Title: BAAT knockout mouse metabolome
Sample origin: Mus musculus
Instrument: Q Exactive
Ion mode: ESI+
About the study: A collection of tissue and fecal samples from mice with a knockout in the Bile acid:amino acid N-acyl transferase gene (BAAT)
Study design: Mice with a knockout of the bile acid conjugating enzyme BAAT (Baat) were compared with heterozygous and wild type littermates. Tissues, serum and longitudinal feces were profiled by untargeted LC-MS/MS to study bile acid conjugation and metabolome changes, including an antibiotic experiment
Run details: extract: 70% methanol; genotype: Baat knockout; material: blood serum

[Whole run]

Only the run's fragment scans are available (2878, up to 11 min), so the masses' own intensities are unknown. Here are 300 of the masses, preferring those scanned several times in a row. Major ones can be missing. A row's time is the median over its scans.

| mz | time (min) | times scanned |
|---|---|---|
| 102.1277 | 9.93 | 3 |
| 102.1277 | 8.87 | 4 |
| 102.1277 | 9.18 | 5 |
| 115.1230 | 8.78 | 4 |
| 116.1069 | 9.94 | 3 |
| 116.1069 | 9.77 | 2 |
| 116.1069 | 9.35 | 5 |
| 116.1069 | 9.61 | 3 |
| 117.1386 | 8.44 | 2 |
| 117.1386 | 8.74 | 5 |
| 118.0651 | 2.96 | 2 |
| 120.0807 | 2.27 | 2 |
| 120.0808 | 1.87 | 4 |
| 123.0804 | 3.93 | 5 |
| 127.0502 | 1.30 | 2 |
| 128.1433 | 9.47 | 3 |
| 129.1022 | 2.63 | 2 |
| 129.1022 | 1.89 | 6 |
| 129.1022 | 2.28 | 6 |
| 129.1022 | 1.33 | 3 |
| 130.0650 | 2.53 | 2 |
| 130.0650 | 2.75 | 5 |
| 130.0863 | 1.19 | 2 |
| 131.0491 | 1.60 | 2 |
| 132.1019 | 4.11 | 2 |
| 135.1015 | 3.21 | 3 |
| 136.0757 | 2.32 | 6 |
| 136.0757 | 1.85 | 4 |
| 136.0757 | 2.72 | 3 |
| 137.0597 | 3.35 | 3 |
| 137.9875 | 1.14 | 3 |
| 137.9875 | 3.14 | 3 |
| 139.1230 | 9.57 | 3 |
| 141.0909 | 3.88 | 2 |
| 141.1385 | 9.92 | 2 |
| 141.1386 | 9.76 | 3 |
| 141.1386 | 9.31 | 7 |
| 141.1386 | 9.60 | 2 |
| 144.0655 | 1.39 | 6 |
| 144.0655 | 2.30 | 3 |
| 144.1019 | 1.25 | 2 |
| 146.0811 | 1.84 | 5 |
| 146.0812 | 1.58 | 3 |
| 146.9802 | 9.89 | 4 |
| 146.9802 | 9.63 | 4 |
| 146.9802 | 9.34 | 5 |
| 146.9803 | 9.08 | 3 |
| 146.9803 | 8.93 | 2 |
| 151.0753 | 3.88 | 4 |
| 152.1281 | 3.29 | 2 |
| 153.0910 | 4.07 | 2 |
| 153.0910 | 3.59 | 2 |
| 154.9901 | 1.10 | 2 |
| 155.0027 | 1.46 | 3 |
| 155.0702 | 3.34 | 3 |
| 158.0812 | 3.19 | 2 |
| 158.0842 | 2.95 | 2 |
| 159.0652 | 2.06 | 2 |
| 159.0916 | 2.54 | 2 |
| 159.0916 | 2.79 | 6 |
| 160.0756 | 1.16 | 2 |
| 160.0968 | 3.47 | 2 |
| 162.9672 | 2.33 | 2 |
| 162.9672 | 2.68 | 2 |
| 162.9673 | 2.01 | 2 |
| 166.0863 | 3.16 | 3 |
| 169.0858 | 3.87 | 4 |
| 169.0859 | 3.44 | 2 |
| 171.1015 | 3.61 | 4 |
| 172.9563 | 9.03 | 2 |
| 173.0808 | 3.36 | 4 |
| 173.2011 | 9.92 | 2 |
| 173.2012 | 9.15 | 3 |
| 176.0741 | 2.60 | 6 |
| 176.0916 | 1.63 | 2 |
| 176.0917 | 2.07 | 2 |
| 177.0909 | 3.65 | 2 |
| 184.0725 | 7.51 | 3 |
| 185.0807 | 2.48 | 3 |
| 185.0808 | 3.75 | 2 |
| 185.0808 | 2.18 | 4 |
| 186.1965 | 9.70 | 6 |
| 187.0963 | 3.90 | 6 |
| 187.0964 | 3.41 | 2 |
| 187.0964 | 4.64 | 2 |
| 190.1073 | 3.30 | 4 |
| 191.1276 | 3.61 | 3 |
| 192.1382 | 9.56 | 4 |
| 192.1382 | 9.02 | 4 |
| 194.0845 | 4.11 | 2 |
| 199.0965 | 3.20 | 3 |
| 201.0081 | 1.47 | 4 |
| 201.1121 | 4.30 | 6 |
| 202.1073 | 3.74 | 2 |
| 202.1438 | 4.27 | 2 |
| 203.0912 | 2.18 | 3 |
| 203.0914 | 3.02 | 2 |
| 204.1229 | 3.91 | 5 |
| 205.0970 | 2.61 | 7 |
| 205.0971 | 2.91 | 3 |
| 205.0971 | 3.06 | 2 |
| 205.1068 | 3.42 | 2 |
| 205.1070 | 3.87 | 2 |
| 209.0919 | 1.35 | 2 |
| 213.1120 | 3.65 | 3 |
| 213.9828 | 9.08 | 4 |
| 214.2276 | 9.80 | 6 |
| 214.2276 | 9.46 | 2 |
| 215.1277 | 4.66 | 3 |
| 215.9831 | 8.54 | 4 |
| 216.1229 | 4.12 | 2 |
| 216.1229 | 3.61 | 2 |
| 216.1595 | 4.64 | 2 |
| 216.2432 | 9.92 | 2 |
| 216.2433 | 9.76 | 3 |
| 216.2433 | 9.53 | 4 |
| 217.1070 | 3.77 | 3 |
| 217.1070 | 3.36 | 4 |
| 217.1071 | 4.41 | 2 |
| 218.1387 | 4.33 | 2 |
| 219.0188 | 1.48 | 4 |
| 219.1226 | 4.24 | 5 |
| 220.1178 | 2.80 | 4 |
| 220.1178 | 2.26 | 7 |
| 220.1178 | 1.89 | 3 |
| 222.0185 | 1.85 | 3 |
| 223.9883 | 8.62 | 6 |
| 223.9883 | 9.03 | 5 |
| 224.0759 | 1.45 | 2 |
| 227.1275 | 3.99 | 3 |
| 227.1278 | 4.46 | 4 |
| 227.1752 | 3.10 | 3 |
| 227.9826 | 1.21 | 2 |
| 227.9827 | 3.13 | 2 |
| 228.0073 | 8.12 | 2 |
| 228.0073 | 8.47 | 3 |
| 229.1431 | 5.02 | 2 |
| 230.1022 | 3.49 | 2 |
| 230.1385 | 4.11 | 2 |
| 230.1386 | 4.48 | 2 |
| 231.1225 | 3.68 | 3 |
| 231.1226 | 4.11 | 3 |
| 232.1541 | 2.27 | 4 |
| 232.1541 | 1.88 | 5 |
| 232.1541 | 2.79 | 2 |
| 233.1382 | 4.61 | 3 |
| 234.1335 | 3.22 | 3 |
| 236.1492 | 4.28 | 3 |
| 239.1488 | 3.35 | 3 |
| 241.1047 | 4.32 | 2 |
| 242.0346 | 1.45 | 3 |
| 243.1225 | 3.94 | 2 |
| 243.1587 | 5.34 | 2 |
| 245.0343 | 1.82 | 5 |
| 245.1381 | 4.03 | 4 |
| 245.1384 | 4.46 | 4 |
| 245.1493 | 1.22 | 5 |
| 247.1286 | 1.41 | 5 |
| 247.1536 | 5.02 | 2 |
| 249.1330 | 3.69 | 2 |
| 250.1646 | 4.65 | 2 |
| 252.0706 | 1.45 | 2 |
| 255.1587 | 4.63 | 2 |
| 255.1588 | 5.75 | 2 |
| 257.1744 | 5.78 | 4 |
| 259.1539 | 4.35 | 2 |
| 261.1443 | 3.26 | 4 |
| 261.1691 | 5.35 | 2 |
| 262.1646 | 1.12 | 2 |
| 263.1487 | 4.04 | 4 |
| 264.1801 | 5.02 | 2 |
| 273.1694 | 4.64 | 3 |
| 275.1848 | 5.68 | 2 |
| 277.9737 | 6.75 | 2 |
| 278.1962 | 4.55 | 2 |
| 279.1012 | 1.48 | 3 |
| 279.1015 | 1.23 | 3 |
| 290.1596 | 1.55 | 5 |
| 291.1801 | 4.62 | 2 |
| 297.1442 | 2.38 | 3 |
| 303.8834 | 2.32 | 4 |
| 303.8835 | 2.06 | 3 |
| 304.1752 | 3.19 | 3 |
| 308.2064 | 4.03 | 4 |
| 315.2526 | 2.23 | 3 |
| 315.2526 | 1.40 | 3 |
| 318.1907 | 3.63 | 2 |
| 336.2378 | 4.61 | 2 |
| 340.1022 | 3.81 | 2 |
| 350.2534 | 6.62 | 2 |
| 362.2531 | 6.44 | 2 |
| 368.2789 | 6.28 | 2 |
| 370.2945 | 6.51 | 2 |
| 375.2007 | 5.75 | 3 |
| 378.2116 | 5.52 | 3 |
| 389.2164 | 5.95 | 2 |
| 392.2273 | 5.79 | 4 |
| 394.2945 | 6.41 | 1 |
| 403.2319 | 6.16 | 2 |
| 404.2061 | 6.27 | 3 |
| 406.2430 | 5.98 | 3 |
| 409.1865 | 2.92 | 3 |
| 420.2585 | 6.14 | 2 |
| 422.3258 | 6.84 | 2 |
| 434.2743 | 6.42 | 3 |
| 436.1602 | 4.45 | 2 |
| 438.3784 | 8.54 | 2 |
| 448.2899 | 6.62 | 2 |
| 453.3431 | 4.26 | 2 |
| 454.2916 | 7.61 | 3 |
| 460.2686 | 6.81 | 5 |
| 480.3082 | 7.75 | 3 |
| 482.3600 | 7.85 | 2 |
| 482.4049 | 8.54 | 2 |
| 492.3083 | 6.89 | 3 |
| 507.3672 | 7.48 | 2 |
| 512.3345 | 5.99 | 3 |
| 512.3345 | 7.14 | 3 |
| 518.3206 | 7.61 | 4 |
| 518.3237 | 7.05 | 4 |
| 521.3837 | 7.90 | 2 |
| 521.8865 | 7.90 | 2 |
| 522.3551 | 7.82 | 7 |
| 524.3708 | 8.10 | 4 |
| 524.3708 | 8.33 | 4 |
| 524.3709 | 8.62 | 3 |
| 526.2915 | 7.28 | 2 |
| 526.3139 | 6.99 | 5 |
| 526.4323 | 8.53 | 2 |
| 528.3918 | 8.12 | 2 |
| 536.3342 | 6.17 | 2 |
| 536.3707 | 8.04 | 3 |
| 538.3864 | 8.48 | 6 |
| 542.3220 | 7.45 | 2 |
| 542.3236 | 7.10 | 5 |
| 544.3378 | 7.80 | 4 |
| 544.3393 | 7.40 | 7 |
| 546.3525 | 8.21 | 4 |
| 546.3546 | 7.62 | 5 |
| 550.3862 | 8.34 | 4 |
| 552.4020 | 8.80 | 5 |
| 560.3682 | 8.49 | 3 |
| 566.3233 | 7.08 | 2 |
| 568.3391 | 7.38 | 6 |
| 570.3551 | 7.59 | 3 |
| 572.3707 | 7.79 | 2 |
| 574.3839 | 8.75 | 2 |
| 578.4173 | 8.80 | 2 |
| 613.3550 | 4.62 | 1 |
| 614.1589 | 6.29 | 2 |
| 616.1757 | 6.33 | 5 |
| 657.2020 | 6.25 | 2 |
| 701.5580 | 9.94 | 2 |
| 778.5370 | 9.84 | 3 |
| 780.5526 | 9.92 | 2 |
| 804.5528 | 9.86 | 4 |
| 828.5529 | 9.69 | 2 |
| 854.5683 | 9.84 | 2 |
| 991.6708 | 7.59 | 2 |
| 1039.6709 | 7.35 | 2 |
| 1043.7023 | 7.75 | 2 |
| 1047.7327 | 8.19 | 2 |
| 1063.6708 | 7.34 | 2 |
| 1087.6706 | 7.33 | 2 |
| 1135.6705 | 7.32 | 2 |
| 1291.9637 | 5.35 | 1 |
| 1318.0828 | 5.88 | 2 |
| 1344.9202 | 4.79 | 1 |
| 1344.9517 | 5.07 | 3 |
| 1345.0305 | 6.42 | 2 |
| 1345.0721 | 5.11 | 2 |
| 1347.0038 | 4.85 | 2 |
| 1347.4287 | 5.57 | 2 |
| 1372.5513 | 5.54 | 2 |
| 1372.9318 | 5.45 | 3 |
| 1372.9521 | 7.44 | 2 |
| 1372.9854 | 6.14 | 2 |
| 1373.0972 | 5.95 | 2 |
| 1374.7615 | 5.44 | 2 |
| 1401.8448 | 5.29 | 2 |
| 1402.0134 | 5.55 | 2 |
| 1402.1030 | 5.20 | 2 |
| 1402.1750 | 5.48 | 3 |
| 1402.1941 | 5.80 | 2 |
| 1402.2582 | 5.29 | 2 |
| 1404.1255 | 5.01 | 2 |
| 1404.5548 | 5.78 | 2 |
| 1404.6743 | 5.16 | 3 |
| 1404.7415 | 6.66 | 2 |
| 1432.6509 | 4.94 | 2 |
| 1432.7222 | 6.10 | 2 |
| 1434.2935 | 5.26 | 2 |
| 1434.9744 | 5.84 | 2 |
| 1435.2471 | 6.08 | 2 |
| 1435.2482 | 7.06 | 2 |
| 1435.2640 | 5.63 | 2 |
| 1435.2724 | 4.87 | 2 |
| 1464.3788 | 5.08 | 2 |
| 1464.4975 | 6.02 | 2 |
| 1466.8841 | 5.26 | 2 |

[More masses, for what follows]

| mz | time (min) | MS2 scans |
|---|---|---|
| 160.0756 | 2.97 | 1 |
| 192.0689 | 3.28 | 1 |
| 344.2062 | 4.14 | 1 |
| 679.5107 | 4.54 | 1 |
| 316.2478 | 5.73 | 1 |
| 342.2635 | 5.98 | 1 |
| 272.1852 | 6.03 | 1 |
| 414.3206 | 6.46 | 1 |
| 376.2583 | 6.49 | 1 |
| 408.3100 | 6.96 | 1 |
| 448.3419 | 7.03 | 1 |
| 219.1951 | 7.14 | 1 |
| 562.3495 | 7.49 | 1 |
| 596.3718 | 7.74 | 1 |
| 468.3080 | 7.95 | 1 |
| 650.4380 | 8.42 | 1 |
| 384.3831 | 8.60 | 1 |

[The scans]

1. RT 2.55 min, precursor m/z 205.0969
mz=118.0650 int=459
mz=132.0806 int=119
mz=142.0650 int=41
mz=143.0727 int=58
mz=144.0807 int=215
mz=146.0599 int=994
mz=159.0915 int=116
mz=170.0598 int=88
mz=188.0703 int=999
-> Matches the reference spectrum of Tryptophan. Formula C11H12N2O2, ion [M+H]+, structure NC(Cc1c[nH]c2ccccc12)C(=O)O.
Peak assignments:
  m/z 188.0703 C11H10NO2+ (loss of NH3)
  m/z 170.0598 C11H8NO+ (loss of H2O + NH3)
  m/z 159.0915 C10H11N2+ tryptophan immonium
  m/z 146.0599 C9H8NO+ (loss of C2H5NO)
  m/z 144.0807 C10H10N+ (loss of CH3NO2)
  m/z 142.0650 C10H8N+ (loss of CH5NO2)
  m/z 132.0806 C9H10N+ (loss of C2H3NO2)
  m/z 118.0650 C8H8N+ (loss of C3H5NO2)

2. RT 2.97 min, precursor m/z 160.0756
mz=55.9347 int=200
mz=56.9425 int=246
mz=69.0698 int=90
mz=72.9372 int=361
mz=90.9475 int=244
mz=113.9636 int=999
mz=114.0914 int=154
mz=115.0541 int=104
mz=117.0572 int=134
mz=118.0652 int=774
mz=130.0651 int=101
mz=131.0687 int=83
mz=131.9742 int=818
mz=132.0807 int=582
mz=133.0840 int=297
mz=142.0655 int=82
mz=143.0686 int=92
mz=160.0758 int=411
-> [M+H]+ of C10H9NO, probably Indole-3-acetaldehyde, O=CCc1c[nH]c2ccccc12. Much of the strong signal is not assigned to this ion.

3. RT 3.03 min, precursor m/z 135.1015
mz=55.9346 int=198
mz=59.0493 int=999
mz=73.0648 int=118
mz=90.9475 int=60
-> [M+H]+ of C6H14O3, probably Diglyme, COCCOCCOC. Confidence 0.73. Likely class: Organooxygen compounds.
Structure candidates for C6H14O3 [M+H]+, most likely first:
  Diglyme, COCCOCCOC, p=0.73
  not listed, p=0.27
Peak assignments:
  m/z 73.0648 C4H9O+ (loss of C2H6O2)
  m/z 59.0493 C3H7O+ (loss of C3H8O2)

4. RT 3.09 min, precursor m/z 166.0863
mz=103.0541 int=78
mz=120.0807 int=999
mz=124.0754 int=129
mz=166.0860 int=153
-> Putatively Phenylalanine (C9H11NO2, [M+H]+): NC(Cc1ccccc1)C(=O)O Regioisomers cannot be ruled out by MS2. Compound class: Carboxylic acids and derivatives.
Peak assignments:
  m/z 166.0860 C9H12NO2+ precursor
  m/z 120.0807 C8H10N+ (loss of CH2O2)
  m/z 103.0541 C8H7+ (loss of CH5NO2)

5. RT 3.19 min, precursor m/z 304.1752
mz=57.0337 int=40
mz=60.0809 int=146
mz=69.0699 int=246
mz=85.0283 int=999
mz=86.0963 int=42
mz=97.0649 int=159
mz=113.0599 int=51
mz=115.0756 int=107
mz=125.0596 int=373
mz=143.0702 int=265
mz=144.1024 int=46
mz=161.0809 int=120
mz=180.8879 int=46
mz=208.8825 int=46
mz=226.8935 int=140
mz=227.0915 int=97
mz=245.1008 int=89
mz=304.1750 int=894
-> acylcarnitine; CAR 7:1;O2; C14H25NO6; [M+H]+.
Peak assignments:
  m/z 304.1750 C14H26NO6+ precursor
  m/z 245.1008 C11H17O6+ (loss of C3H9N)
  m/z 227.0915 C11H15O5+
  m/z 161.0809 C7H13O4+
  m/z 144.1024 C7H14NO2+
  m/z 143.0702 C7H11O3+
  m/z 125.0596 C7H9O2+
  m/z 115.0756 C6H11O2+
  m/z 113.0599 C6H9O2+
  m/z 97.0649 C6H9O+
  m/z 86.0963 C5H12N+
  m/z 85.0283 C4H5O2+
  m/z 69.0699 C5H9+
  m/z 60.0809 C3H10N+
  m/z 57.0337 C3H5O+

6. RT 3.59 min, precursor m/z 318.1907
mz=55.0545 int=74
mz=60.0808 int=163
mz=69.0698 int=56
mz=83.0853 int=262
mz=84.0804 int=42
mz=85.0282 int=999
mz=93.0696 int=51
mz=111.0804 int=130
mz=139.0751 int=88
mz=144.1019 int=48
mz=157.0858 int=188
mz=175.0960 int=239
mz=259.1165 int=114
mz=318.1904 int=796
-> A weak lead: CAR 8:1;O2, C15H27NO6, [M+H]+. Confidence 0.69.
Peak assignments:
  m/z 318.1904 C15H28NO6+ precursor
  m/z 259.1165 C12H19O6+ (loss of C3H9N)
  m/z 175.0960 C8H15O4+
  m/z 157.0858 C8H13O3+
  m/z 144.1019 C7H14NO2+
  m/z 139.0751 C8H11O2+
  m/z 111.0804 C7H11O+
  m/z 93.0696 C7H9+
  m/z 85.0282 C4H5O2+
  m/z 84.0804 C5H10N+
  m/z 83.0853 C6H11+
  m/z 69.0698 C5H9+
  m/z 60.0808 C3H10N+
  m/z 55.0545 C4H7+

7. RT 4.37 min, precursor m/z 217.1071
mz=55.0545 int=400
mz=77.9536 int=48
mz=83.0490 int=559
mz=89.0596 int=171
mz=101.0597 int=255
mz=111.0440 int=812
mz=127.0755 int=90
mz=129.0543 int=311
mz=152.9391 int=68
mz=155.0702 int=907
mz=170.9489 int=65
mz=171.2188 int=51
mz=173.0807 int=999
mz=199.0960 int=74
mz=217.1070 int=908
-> [M+H]+ of C10H16O5; best candidate, uncertain: Lactone G (AA-DEG), O=C1CCCCC(=O)OCCOCCO1. Confidence 0.61.
Structure candidates for C10H16O5 [M+H]+, most likely first:
  Lactone G (AA-DEG), O=C1CCCCC(=O)OCCOCCO1, p=0.61
  not listed, p=0.39
Peak assignments:
  m/z 217.1070 C10H17O5+ precursor
  m/z 199.0960 C10H15O4+ (loss of H2O)
  m/z 173.0807 C8H13O4+ (loss of C2H4O)
  m/z 155.0702 C8H11O3+ (loss of C2H6O2)
  m/z 129.0543 C6H9O3+ (loss of C4H8O2)
  m/z 127.0755 C7H11O2+ (loss of C3H6O3)
  m/z 111.0440 C6H7O2+
  m/z 101.0597 C5H9O2+
  m/z 89.0596 C4H9O2+
  m/z 83.0490 C5H7O+
  m/z 55.0545 C4H7+

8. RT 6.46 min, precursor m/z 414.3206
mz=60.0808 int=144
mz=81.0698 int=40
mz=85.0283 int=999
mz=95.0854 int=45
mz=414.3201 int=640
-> Level 3: CAR 16:1;O | C23H43NO5 | [M+H]+.
Peak assignments:
  m/z 414.3201 C23H44NO5+ precursor
  m/z 95.0854 C7H11+
  m/z 85.0283 C4H5O2+
  m/z 81.0698 C6H9+
  m/z 60.0808 C3H10N+

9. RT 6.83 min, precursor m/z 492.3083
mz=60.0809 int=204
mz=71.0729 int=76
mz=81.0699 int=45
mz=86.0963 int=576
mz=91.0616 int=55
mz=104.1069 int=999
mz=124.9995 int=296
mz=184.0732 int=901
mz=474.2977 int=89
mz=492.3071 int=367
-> lysophosphatidylcholine; LPC 16:2; C24H46NO7P; [M+H]+.
Peak assignments:
  m/z 492.3071 C24H47NO7P+ precursor
  m/z 474.2977 C24H45NO6P+ (loss of H2O)
  m/z 184.0732 C5H15NO4P+
  m/z 124.9995 C2H6O4P+
  m/z 104.1069 C5H14NO+
  m/z 86.0963 C5H12N+
  m/z 81.0699 C6H9+
  m/z 60.0809 C3H10N+

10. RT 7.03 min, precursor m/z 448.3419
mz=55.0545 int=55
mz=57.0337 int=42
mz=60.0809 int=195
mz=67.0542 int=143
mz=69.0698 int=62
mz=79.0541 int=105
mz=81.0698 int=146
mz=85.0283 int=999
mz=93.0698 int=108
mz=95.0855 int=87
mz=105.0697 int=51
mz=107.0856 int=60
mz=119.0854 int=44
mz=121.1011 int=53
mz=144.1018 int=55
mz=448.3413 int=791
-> Lipid CAR 20:4 (C27H45NO4, [M+H]+), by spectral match. Double-bond position and branching are not determined. Compound class: acylcarnitine.
Peak assignments:
  m/z 448.3413 C27H46NO4+ precursor
  m/z 144.1018 C7H14NO2+
  m/z 121.1011 C9H13+
  m/z 119.0854 C9H11+
  m/z 107.0856 C8H11+
  m/z 105.0697 C8H9+
  m/z 95.0855 C7H11+
  m/z 93.0698 C7H9+
  m/z 85.0283 C4H5O2+
  m/z 81.0698 C6H9+
  m/z 79.0541 C6H7+
  m/z 69.0698 C5H9+
  m/z 67.0542 C5H7+
  m/z 60.0809 C3H10N+
  m/z 57.0337 C3H5O+
  m/z 55.0545 C4H7+

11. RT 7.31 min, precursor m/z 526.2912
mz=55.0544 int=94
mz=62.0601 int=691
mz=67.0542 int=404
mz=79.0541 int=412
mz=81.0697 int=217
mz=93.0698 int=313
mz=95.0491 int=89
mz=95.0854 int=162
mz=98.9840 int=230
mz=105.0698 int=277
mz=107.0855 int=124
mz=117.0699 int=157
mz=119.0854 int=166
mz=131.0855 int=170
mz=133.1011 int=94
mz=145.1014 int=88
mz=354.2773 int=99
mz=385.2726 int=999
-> Fragments are those of a lysophosphatidylethanolamine. Mass fits LPE 22:6, C27H44NO7P, as [M+H]+.
Peak assignments:
  m/z 385.2726 C25H37O3+
  m/z 145.1014 C11H13+
  m/z 133.1011 C10H13+
  m/z 131.0855 C10H11+
  m/z 119.0854 C9H11+
  m/z 117.0699 C9H9+
  m/z 107.0855 C8H11+
  m/z 105.0698 C8H9+
  m/z 98.9840 H4O4P+
  m/z 95.0854 C7H11+
  m/z 95.0491 C6H7O+
  m/z 93.0698 C7H9+
  m/z 81.0697 C6H9+
  m/z 79.0541 C6H7+
  m/z 67.0542 C5H7+
  m/z 62.0601 C2H8NO+
  m/z 55.0544 C4H7+

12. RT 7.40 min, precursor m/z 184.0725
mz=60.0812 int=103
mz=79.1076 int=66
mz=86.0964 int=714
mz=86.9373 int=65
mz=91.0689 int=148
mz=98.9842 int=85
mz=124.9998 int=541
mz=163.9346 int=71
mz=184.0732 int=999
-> Best structure, with high confidence: Phosphocholine, C[N+](C)(C)CCOP(=O)([O-])O (C5H15NO4P, [M]+). Confidence 0.94.
Structure candidates for C5H14NO4P [M]+, most likely first:
  Phosphocholine, C[N+](C)(C)CCOP(=O)([O-])O, p=0.94
  not listed, p=0.06
Peak assignments:
  m/z 184.0732 C5H15NO4P+ precursor
  m/z 124.9998 C2H6O4P+ (loss of C3H9N)
  m/z 98.9842 H4O4P+ (loss of C5H11N)
  m/z 86.0964 C5H12N+ (loss of H3PO4)
  m/z 60.0812 C3H10N+ protonated trimethylamine

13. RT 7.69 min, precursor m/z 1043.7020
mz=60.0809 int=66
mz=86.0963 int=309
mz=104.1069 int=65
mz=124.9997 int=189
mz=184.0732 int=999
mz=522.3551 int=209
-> [2M+H]+ of LPC 18:1, C26H52NO7P. Another ion of the same compound would help confirm this. Confidence 0.91.
Peak assignments:
  m/z 184.0732 C5H15NO4P+
  m/z 124.9997 C2H6O4P+
  m/z 104.1069 C5H14NO+
  m/z 86.0963 C5H12N+
  m/z 60.0809 C3H10N+

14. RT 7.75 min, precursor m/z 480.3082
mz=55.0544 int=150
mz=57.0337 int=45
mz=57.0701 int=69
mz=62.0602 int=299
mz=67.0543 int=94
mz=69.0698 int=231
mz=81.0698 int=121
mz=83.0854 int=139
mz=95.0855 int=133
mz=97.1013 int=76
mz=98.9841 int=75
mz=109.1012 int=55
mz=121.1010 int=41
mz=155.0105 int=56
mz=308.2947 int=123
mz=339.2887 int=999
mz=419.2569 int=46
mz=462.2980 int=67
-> LPE 18:1, C23H46NO7P, [M+H]+; lysophosphatidylethanolamine by its class-specific fragments. The chain is known only by its carbons and double bonds.
Peak assignments:
  m/z 462.2980 C23H45NO6P+ (loss of H2O)
  m/z 339.2887 C21H39O3+
  m/z 308.2947 C20H38NO+
  m/z 155.0105 C3H8O5P+
  m/z 121.1010 C9H13+
  m/z 109.1012 C8H13+
  m/z 98.9841 H4O4P+
  m/z 97.1013 C7H13+
  m/z 95.0855 C7H11+
  m/z 83.0854 C6H11+
  m/z 81.0698 C6H9+
  m/z 69.0698 C5H9+
  m/z 67.0543 C5H7+
  m/z 62.0602 C2H8NO+
  m/z 57.0701 C4H9+
  m/z 57.0337 C3H5O+
  m/z 55.0544 C4H7+

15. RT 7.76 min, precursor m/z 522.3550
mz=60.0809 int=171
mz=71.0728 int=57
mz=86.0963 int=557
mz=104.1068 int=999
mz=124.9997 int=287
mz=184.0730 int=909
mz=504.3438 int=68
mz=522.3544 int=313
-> Elutes with scan 13, and the two masses fit one molecule, C26H52NO7P, as [2M+H]+ there and [M+H]+ here. LPC 18:1, C26H52NO7P, [M+H]+; lysophosphatidylcholine by its class-specific fragments. The chain is known only by its carbons and double bonds.
Peak assignments:
  m/z 522.3544 C26H53NO7P+ precursor
  m/z 504.3438 C26H51NO6P+ (loss of H2O)
  m/z 184.0730 C5H15NO4P+
  m/z 124.9997 C2H6O4P+
  m/z 104.1068 C5H14NO+
  m/z 86.0963 C5H12N+
  m/z 60.0809 C3H10N+

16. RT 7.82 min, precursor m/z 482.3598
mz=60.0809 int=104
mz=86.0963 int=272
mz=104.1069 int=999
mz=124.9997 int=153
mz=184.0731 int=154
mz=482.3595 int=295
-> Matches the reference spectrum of LPC O-16:0: C24H52NO6P, ion [M+H]+.
Peak assignments:
  m/z 482.3595 C24H53NO6P+ precursor
  m/z 184.0731 C5H15NO4P+
  m/z 124.9997 C2H6O4P+
  m/z 104.1069 C5H14NO+
  m/z 86.0963 C5H12N+
  m/z 60.0809 C3H10N+

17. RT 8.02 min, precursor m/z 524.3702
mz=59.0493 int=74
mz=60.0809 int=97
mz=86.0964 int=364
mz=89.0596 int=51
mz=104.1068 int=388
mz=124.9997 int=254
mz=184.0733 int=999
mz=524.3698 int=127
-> lysophosphatidylcholine; LPC 18:0; C26H54NO7P; [M+H]+. The spectrum gives chain length, not branching or attachment site.
Peak assignments:
  m/z 524.3698 C26H55NO7P+ precursor
  m/z 184.0733 C5H15NO4P+
  m/z 124.9997 C2H6O4P+
  m/z 104.1068 C5H14NO+
  m/z 86.0964 C5H12N+
  m/z 60.0809 C3H10N+
  m/z 59.0493 C3H7O+

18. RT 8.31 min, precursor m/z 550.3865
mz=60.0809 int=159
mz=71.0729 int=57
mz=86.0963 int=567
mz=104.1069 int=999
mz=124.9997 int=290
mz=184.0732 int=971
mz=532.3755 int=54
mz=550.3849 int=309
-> Lipid: LPC 20:1 (C28H56NO7P, [M+H]+). The chain is known only by its carbons and double bonds.
Peak assignments:
  m/z 550.3849 C28H57NO7P+ precursor
  m/z 532.3755 C28H55NO6P+ (loss of H2O)
  m/z 184.0732 C5H15NO4P+
  m/z 124.9997 C2H6O4P+
  m/z 104.1069 C5H14NO+
  m/z 86.0963 C5H12N+
  m/z 60.0809 C3H10N+

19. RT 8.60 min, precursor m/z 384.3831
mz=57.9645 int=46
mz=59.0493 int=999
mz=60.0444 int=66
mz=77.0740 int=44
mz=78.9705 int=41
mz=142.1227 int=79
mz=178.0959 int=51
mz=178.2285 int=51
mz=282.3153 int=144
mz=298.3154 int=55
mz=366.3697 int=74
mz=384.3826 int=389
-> Tentatively CCCCCCCCCCCCCCCCCCNCCCCCC(=O)O or a related isomer (C24H49NO2, [M+H]+). Confidence 0.50.
Structure candidates for C24H49NO2 [M+H]+, most likely first:
  CCCCCCCCCCCCCCCCCCNCCCCCC(=O)O, p=0.10
  not listed, p=0.90
Peak assignments:
  m/z 384.3826 C24H50NO2+ precursor
  m/z 282.3153 C19H40N+
  m/z 142.1227 C8H16NO+
  m/z 60.0444 C2H6NO+
  m/z 59.0493 C3H7O+

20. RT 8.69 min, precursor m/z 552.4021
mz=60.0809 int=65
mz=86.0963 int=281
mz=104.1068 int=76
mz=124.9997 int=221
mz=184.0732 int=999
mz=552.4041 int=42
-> Level 3: LPC 20:0 | C28H58NO7P | [M+H]+. Branching and the place of the chain on the backbone are not determined.
Peak assignments:
  m/z 552.4041 C28H59NO7P+ precursor
  m/z 184.0732 C5H15NO4P+
  m/z 124.9997 C2H6O4P+
  m/z 104.1068 C5H14NO+
  m/z 86.0963 C5H12N+
  m/z 60.0809 C3H10N+

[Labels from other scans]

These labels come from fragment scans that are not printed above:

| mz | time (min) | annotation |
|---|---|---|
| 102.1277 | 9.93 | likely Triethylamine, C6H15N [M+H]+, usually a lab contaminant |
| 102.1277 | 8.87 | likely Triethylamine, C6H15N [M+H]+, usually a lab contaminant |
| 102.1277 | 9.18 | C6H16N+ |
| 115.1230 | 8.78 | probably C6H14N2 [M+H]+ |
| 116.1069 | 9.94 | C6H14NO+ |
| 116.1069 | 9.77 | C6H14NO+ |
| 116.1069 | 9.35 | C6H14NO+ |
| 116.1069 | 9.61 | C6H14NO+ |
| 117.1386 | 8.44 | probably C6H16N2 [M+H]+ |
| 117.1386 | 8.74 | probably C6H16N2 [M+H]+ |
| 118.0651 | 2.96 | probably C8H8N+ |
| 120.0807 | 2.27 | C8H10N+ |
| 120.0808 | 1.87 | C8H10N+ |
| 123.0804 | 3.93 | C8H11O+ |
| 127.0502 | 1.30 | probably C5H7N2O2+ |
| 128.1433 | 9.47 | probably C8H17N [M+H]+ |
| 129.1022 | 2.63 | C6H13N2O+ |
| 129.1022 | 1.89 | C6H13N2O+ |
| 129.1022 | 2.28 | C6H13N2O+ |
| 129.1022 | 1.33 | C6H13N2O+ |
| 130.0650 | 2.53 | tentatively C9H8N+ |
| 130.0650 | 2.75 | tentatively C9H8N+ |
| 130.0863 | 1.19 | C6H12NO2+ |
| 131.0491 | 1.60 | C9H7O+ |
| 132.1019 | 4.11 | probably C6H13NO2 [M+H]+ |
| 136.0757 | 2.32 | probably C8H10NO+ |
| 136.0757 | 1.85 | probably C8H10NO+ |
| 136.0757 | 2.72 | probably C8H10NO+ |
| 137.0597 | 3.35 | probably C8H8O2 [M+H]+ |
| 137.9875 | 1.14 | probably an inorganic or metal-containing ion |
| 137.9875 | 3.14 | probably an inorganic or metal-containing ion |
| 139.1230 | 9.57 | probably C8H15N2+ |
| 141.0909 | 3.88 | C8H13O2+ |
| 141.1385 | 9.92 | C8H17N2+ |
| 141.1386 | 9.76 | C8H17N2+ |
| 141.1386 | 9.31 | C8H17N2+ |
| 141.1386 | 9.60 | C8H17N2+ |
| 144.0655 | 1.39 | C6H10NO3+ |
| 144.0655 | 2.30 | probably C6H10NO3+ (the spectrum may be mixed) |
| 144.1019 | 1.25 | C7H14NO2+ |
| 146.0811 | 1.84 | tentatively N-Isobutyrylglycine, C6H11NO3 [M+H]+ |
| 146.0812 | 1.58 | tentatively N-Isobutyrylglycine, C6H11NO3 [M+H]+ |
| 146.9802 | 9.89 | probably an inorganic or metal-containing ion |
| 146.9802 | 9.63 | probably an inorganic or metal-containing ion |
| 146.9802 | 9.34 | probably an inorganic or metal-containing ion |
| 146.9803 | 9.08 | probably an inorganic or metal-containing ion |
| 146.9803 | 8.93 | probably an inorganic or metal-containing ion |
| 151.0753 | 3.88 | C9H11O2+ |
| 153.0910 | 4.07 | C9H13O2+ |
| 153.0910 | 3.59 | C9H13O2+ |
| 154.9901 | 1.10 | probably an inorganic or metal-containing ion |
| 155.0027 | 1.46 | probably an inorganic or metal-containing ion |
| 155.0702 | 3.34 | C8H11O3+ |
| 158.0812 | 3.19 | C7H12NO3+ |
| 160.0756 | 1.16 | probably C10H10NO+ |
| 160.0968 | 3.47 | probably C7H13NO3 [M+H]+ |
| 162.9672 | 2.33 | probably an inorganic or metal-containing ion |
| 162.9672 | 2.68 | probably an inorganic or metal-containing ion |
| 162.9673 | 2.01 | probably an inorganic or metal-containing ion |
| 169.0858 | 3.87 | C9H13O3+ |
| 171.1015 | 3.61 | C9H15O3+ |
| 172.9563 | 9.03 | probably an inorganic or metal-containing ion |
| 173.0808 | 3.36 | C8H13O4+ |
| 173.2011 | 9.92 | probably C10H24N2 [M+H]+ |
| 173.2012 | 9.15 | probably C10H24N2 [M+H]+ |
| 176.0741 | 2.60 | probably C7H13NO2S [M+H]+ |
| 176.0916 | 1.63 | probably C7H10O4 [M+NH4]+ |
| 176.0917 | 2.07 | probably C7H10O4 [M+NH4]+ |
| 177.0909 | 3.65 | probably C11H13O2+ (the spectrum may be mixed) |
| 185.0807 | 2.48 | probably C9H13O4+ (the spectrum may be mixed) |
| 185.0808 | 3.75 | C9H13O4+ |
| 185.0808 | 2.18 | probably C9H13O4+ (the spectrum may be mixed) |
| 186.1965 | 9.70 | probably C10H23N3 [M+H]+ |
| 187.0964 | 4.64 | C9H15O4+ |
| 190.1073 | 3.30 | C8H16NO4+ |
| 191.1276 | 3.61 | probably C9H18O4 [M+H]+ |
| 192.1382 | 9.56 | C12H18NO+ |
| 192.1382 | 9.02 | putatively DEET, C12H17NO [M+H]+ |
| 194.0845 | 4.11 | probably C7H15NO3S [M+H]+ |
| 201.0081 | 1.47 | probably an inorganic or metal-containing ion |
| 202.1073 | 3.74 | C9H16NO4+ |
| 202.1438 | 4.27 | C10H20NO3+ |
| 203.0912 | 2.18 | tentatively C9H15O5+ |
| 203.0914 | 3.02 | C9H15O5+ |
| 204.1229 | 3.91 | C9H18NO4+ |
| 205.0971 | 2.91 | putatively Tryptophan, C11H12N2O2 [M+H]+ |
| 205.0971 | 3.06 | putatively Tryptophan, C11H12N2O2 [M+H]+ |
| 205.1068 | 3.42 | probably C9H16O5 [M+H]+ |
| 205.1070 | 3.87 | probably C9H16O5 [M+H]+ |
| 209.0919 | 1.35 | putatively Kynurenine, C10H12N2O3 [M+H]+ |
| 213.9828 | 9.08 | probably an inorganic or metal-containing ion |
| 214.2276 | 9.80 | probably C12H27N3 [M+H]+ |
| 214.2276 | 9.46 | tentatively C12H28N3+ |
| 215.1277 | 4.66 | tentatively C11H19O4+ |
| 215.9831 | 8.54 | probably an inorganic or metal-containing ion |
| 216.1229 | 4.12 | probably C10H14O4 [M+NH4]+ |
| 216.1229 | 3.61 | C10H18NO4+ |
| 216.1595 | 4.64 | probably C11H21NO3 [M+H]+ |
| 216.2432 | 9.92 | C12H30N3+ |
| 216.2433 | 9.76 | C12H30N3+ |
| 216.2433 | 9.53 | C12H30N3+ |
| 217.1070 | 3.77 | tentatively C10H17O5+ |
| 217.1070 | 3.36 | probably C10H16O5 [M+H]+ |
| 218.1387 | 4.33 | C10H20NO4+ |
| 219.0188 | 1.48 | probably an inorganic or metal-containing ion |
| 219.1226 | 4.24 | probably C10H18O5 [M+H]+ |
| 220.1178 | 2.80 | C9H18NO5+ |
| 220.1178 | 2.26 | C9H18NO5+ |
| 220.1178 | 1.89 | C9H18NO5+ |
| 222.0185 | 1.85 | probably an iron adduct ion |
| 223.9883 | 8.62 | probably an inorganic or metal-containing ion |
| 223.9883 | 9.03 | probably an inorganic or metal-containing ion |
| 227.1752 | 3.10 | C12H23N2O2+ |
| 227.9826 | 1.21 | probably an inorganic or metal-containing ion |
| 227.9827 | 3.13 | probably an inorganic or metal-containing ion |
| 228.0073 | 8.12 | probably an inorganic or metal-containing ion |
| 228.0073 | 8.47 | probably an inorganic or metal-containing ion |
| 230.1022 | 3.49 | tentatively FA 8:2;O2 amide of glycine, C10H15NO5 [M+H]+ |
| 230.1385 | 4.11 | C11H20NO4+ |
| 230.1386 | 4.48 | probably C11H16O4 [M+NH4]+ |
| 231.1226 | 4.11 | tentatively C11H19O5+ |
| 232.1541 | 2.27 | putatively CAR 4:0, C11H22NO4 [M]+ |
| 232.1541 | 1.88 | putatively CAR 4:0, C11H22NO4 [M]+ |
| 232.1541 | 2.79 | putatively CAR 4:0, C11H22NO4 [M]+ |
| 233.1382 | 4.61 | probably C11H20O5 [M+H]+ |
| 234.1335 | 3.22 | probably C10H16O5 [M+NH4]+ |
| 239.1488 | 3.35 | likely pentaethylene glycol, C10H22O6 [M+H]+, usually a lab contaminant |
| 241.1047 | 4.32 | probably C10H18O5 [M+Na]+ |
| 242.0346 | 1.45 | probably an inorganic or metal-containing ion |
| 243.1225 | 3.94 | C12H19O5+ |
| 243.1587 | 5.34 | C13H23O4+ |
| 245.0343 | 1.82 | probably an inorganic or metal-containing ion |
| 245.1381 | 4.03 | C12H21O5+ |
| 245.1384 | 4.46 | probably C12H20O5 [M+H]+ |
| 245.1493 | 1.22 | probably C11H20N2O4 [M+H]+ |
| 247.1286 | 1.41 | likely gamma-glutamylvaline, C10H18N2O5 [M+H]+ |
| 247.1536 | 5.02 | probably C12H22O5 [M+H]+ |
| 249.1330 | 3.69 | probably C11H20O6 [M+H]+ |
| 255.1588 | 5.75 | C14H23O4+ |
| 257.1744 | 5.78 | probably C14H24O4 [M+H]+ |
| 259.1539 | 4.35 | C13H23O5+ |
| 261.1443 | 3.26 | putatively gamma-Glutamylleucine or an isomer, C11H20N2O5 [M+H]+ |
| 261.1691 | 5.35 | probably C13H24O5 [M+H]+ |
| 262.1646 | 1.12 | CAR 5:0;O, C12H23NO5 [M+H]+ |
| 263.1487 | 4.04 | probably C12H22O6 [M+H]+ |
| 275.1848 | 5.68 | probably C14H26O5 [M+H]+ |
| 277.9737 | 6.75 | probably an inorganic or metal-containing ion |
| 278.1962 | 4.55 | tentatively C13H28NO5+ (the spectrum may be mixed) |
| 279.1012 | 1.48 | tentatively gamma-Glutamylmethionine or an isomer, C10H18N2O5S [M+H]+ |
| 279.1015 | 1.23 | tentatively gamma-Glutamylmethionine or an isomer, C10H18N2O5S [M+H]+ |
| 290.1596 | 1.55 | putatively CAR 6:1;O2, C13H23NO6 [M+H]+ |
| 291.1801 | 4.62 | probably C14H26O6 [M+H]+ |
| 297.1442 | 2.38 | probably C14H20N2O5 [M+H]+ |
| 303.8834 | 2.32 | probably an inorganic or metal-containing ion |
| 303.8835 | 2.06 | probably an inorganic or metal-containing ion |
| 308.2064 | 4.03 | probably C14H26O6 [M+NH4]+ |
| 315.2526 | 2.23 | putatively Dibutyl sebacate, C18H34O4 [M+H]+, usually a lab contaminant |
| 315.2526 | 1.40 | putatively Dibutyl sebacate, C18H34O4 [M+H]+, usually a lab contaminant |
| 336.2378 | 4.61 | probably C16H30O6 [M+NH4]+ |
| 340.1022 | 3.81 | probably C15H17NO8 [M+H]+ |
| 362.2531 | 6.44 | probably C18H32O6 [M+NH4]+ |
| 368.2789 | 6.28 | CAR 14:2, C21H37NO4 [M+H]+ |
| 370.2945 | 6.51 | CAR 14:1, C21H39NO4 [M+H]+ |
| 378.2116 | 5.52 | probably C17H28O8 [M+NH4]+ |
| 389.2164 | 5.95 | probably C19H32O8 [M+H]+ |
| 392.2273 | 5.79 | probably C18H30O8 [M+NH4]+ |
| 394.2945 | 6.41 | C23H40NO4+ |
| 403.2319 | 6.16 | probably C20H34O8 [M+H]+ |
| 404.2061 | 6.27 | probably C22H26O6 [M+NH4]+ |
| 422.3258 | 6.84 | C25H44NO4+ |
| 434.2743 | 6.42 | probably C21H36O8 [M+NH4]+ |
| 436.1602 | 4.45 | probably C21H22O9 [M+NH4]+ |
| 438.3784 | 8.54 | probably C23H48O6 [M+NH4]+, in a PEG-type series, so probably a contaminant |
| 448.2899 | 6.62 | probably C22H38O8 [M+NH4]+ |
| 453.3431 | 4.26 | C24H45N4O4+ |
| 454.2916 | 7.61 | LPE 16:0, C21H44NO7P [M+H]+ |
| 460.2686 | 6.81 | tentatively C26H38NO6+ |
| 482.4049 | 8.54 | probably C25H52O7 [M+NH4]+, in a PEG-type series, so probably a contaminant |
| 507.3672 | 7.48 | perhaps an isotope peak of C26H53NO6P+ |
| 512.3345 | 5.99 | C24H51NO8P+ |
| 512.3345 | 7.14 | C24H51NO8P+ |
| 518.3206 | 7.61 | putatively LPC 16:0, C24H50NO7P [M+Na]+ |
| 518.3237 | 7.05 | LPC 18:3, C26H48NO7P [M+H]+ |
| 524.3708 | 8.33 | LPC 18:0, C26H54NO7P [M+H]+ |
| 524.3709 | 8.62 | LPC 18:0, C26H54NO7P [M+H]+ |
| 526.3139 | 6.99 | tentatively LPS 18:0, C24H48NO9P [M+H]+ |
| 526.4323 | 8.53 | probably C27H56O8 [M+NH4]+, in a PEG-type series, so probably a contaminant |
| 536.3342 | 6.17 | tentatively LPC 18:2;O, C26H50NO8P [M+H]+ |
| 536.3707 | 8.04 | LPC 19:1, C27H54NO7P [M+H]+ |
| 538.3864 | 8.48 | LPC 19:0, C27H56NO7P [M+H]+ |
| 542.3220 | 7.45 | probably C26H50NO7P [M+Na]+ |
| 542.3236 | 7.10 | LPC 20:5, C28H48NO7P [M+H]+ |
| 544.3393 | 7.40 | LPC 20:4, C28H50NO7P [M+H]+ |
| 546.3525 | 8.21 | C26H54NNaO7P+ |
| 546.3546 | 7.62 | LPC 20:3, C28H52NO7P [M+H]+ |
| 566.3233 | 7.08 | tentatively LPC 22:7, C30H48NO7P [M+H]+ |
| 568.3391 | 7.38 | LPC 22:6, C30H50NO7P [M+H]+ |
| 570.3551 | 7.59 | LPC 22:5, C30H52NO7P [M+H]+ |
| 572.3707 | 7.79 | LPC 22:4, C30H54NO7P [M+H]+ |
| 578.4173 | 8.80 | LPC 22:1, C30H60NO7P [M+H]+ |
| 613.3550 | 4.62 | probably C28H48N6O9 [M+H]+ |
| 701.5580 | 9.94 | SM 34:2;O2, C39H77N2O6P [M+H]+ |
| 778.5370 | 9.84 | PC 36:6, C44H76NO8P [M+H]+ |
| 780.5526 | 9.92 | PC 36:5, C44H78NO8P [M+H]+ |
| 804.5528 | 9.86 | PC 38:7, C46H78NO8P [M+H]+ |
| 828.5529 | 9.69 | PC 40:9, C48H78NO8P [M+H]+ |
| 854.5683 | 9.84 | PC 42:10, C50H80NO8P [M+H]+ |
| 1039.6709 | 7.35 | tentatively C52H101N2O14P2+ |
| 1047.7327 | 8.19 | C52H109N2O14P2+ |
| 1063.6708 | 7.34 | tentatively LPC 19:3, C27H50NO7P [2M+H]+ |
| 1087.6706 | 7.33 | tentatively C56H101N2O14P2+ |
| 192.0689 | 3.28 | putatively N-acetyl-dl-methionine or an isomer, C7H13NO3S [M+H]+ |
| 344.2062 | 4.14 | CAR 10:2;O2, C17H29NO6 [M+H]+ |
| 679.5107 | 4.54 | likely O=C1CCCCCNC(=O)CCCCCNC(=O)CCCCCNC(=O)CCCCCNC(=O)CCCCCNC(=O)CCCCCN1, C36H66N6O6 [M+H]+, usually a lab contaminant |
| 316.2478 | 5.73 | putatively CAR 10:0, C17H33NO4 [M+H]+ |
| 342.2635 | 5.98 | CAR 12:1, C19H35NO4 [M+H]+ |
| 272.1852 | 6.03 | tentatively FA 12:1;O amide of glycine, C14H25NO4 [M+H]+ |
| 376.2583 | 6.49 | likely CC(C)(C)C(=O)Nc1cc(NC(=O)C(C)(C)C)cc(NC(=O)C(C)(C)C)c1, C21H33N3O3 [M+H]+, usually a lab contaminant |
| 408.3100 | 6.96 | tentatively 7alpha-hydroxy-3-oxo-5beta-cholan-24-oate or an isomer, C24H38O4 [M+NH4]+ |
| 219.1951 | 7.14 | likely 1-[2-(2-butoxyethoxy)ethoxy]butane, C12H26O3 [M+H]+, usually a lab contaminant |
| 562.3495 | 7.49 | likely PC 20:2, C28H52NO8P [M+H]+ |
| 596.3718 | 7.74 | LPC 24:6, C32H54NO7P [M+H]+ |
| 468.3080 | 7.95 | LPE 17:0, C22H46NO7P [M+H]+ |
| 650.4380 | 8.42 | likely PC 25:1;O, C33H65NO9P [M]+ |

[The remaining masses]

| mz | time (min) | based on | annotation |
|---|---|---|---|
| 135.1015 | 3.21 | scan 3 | likely Diglyme, C6H14O3 [M+H]+, usually a lab contaminant |
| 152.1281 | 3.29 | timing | probably [M+NH4]+ of the molecule that gives 135.1015 (likely Diglyme), usually a lab contaminant |
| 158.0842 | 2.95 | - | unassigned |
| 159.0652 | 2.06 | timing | probably [M+H]+ of the molecule that gives 176.0917 (C7H10O4) |
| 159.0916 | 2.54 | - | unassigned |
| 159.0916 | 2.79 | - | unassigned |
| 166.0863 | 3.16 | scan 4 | putatively Phenylalanine, C9H11NO2 [M+H]+ |
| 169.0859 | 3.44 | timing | probably [M+H-2H2O]+ of the molecule that gives 205.1068 (C9H16O5) |
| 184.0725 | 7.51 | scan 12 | Phosphocholine, C5H15NO4P [M]+ |
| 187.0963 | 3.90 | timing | probably [M+H-H2O]+ of the molecule that gives 205.1070 (C9H16O5) |
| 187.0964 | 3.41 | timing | probably [M+H-H2O]+ of the molecule that gives 205.1068 (C9H16O5) |
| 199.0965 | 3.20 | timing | probably [M+H-H2O]+ of the molecule that gives 234.1335 (C10H16O5) |
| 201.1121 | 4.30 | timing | probably [M+H-H2O]+ of the molecule that gives 241.1047 (C10H18O5) |
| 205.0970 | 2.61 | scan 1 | putatively Tryptophan, C11H12N2O2 [M+H]+ |
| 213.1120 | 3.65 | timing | probably [M+H-2H2O]+ of the molecule that gives 249.1330 (C11H20O6) |
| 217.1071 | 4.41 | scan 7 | tentatively Lactone G (AA-DEG), C10H16O5 [M+H]+, usually a lab contaminant |
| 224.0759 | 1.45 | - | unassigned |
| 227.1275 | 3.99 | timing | probably [M+H-2H2O]+ of the molecule that gives 263.1487 (C12H22O6) |
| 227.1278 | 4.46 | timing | probably [M+H-H2O]+ of the molecule that gives 245.1384 (C12H20O5) |
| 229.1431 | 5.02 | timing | probably [M+H-H2O]+ of the molecule that gives 247.1536 (C12H22O5) |
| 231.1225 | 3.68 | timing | probably [M+H-H2O]+ of the molecule that gives 249.1330 (C11H20O6) |
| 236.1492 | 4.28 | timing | probably [M+NH4]+ of the molecule that gives 219.1226 (C10H18O5) |
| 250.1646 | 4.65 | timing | probably [M+NH4]+ of the molecule that gives 233.1382 (C11H20O5) |
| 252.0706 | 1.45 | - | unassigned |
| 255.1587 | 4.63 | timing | probably [M+H-2H2O]+ of the molecule that gives 291.1801 (C14H26O6) |
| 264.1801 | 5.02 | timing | probably [M+NH4]+ of the molecule that gives 247.1536 (C12H22O5) |
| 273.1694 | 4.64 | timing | probably [M+H-H2O]+ of the molecule that gives 291.1801 (C14H26O6) |
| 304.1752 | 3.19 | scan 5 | CAR 7:1;O2, C14H25NO6 [M+H]+ |
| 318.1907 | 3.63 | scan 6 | tentatively CAR 8:1;O2, C15H27NO6 [M+H]+ |
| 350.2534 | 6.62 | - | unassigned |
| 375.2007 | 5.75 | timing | probably [M+H]+ of the molecule that gives 392.2273 (C18H30O8) |
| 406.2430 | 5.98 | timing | probably [M+NH4]+ of the molecule that gives 389.2164 (C19H32O8) |
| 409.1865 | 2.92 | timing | probably [2M+H]+ of the molecule that gives 205.0971 (putatively Tryptophan) |
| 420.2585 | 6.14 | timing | probably [M+NH4]+ of the molecule that gives 403.2319 (C20H34O8) |
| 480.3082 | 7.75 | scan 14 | LPE 18:1, C23H46NO7P [M+H]+ |
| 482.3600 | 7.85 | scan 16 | putatively LPC O-16:0, C24H52NO6P [M+H]+ |
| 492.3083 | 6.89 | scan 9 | LPC 16:2, C24H46NO7P [M+H]+ |
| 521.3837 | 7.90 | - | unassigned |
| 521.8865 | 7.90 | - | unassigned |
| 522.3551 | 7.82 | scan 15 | LPC 18:1, C26H52NO7P [M+H]+ |
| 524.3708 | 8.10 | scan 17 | LPC 18:0, C26H54NO7P [M+H]+ |
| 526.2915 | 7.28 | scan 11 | LPE 22:6, C27H44NO7P [M+H]+ |
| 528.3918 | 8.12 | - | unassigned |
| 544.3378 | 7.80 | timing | probably [M+Na]+ of the molecule that gives 522.3551 (LPC 18:1) |
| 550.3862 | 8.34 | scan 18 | LPC 20:1, C28H56NO7P [M+H]+ |
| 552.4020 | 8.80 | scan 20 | LPC 20:0, C28H58NO7P [M+H]+ |
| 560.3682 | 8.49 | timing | probably [M+Na]+ of the molecule that gives 538.3864 (LPC 19:0) |
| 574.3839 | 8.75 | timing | probably [M+Na]+ of the molecule that gives 552.4020 (LPC 20:0) |
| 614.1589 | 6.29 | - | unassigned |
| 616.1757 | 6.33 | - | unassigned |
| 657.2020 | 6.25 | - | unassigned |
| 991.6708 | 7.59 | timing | probably [2M+H]+ of the molecule that gives 518.3206 (putatively LPC 16:0) |
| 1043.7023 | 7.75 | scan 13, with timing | probably [2M+H]+ of the molecule that gives 522.3551 (LPC 18:1) |
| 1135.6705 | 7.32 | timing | probably [2M+H]+ of the molecule that gives 568.3391 (LPC 22:6) |
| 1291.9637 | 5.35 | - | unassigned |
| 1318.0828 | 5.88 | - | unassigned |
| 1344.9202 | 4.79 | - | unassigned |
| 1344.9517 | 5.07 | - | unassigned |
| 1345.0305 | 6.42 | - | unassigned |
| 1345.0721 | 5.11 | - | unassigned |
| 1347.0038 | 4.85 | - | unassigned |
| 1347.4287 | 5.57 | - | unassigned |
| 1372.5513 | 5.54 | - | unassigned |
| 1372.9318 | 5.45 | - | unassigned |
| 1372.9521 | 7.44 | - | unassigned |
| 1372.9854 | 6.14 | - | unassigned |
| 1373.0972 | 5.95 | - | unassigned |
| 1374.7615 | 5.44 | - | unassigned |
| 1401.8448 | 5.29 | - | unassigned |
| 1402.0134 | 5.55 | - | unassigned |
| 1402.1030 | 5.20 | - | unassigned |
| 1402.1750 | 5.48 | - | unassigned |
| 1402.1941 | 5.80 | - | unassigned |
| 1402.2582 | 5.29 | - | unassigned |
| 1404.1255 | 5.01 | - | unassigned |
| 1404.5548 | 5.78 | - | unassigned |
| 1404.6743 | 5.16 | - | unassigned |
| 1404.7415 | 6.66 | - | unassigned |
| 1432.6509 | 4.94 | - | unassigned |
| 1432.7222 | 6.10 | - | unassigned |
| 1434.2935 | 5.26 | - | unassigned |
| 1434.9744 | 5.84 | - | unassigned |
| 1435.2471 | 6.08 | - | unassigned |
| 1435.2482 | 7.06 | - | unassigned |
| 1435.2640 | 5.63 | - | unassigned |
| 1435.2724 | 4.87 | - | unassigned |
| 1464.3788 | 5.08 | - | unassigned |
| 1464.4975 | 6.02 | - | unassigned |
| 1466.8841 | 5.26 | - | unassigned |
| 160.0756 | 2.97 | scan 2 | likely Indole-3-acetaldehyde, C10H9NO [M+H]+ (the spectrum may be mixed) |
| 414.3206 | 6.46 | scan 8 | CAR 16:1;O, C23H43NO5 [M+H]+ |
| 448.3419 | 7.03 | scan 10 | putatively CAR 20:4, C27H45NO4 [M+H]+ |
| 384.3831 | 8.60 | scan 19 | tentatively CCCCCCCCCCCCCCCCCCNCCCCCC(=O)O or an isomer, C24H49NO2 [M+H]+ |

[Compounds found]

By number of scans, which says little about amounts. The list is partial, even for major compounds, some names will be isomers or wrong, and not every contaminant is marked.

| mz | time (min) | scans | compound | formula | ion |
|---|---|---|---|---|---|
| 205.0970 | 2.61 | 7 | putatively Tryptophan | C11H12N2O2 | [M+H]+ |
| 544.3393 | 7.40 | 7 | LPC 20:4 | C28H50NO7P | [M+H]+ |
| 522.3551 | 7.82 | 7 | LPC 18:1 | C26H52NO7P | [M+H]+ |
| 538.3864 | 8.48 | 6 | LPC 19:0 | C27H56NO7P | [M+H]+ |
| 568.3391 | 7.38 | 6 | LPC 22:6 | C30H50NO7P | [M+H]+ |
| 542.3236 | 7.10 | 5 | LPC 20:5 | C28H48NO7P | [M+H]+ |
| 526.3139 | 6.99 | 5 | tentatively LPS 18:0 | C24H48NO9P | [M+H]+ |
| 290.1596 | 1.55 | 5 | putatively CAR 6:1;O2 | C13H23NO6 | [M+H]+ |
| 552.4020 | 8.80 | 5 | LPC 20:0 | C28H58NO7P | [M+H]+ |
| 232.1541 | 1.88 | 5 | putatively CAR 4:0 | C11H22NO4 | [M]+ |
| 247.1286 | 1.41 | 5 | likely gamma-glutamylvaline | C10H18N2O5 | [M+H]+ |
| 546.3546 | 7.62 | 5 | LPC 20:3 | C28H52NO7P | [M+H]+ |
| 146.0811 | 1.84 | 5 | tentatively N-Isobutyrylglycine | C6H11NO3 | [M+H]+ |
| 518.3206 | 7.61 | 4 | putatively LPC 16:0 | C24H50NO7P | [M+Na]+ |
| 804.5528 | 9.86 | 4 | PC 38:7 | C46H78NO8P | [M+H]+ |
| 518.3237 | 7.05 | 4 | LPC 18:3 | C26H48NO7P | [M+H]+ |
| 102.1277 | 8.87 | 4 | likely Triethylamine, usually a lab contaminant | C6H15N | [M+H]+ |
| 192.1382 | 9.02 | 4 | putatively DEET | C12H17NO | [M+H]+ |
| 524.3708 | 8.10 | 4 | LPC 18:0 | C26H54NO7P | [M+H]+ |
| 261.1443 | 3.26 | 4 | putatively gamma-Glutamylleucine or an isomer | C11H20N2O5 | [M+H]+ |
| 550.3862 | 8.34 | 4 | LPC 20:1 | C28H56NO7P | [M+H]+ |
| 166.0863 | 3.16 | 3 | putatively Phenylalanine | C9H11NO2 | [M+H]+ |
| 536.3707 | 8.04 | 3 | LPC 19:1 | C27H54NO7P | [M+H]+ |
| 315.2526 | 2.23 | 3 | putatively Dibutyl sebacate, usually a lab contaminant | C18H34O4 | [M+H]+ |
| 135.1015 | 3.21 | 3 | likely Diglyme, usually a lab contaminant | C6H14O3 | [M+H]+ |
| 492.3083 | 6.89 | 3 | LPC 16:2 | C24H46NO7P | [M+H]+ |
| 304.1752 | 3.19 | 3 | CAR 7:1;O2 | C14H25NO6 | [M+H]+ |
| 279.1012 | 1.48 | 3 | tentatively gamma-Glutamylmethionine or an isomer | C10H18N2O5S | [M+H]+ |
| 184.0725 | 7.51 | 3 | Phosphocholine | C5H15NO4P | [M]+ |
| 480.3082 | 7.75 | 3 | LPE 18:1 | C23H46NO7P | [M+H]+ |
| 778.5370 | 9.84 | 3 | PC 36:6 | C44H76NO8P | [M+H]+ |
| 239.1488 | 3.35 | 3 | likely pentaethylene glycol, usually a lab contaminant | C10H22O6 | [M+H]+ |
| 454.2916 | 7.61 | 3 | LPE 16:0 | C21H44NO7P | [M+H]+ |
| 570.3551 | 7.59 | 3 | LPC 22:5 | C30H52NO7P | [M+H]+ |
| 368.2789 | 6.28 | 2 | CAR 14:2 | C21H37NO4 | [M+H]+ |
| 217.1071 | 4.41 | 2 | tentatively Lactone G (AA-DEG), usually a lab contaminant | C10H16O5 | [M+H]+ |
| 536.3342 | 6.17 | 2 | tentatively LPC 18:2;O | C26H50NO8P | [M+H]+ |
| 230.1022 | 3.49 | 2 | tentatively FA 8:2;O2 amide of glycine | C10H15NO5 | [M+H]+ |
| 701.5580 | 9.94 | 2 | SM 34:2;O2 | C39H77N2O6P | [M+H]+ |
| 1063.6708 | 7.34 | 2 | tentatively LPC 19:3 | C27H50NO7P | [2M+H]+ |
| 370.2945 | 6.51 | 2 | CAR 14:1 | C21H39NO4 | [M+H]+ |
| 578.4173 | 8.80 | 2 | LPC 22:1 | C30H60NO7P | [M+H]+ |
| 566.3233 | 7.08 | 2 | tentatively LPC 22:7 | C30H48NO7P | [M+H]+ |
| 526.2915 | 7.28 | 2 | LPE 22:6 | C27H44NO7P | [M+H]+ |
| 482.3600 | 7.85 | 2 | putatively LPC O-16:0 | C24H52NO6P | [M+H]+ |
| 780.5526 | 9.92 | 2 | PC 36:5 | C44H78NO8P | [M+H]+ |
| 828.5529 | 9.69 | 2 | PC 40:9 | C48H78NO8P | [M+H]+ |
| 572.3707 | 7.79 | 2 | LPC 22:4 | C30H54NO7P | [M+H]+ |
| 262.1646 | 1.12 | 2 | CAR 5:0;O | C12H23NO5 | [M+H]+ |
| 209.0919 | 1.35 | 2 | putatively Kynurenine | C10H12N2O3 | [M+H]+ |
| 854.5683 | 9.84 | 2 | PC 42:10 | C50H80NO8P | [M+H]+ |
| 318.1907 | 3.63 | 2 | tentatively CAR 8:1;O2 | C15H27NO6 | [M+H]+ |
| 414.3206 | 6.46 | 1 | CAR 16:1;O | C23H43NO5 | [M+H]+ |
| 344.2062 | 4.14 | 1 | CAR 10:2;O2 | C17H29NO6 | [M+H]+ |
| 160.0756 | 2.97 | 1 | likely Indole-3-acetaldehyde (the spectrum may be mixed) | C10H9NO | [M+H]+ |
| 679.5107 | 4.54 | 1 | likely O=C1CCCCCNC(=O)CCCCCNC(=O)CCCCCNC(=O)CCCCCNC(=O)CCCCCNC(=O)CCCCCN1, usually a lab contaminant | C36H66N6O6 | [M+H]+ |
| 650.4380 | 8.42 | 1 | likely PC 25:1;O | C33H65NO9P | [M]+ |
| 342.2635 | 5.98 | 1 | CAR 12:1 | C19H35NO4 | [M+H]+ |
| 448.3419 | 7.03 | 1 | putatively CAR 20:4 | C27H45NO4 | [M+H]+ |
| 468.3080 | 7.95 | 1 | LPE 17:0 | C22H46NO7P | [M+H]+ |
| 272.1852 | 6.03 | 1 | tentatively FA 12:1;O amide of glycine | C14H25NO4 | [M+H]+ |
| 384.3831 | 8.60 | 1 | tentatively CCCCCCCCCCCCCCCCCCNCCCCCC(=O)O or an isomer | C24H49NO2 | [M+H]+ |
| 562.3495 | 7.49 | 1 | likely PC 20:2 | C28H52NO8P | [M+H]+ |
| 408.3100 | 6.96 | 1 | tentatively 7alpha-hydroxy-3-oxo-5beta-cholan-24-oate or an isomer | C24H38O4 | [M+NH4]+ |
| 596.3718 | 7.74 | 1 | LPC 24:6 | C32H54NO7P | [M+H]+ |
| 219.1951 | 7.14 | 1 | likely 1-[2-(2-butoxyethoxy)ethoxy]butane, usually a lab contaminant | C12H26O3 | [M+H]+ |
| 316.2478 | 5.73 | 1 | putatively CAR 10:0 | C17H33NO4 | [M+H]+ |
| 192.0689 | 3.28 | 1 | putatively N-acetyl-dl-methionine or an isomer | C7H13NO3S | [M+H]+ |
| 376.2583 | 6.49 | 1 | likely CC(C)(C)C(=O)Nc1cc(NC(=O)C(C)(C)C)cc(NC(=O)C(C)(C)C)c1, usually a lab contaminant | C21H33N3O3 | [M+H]+ |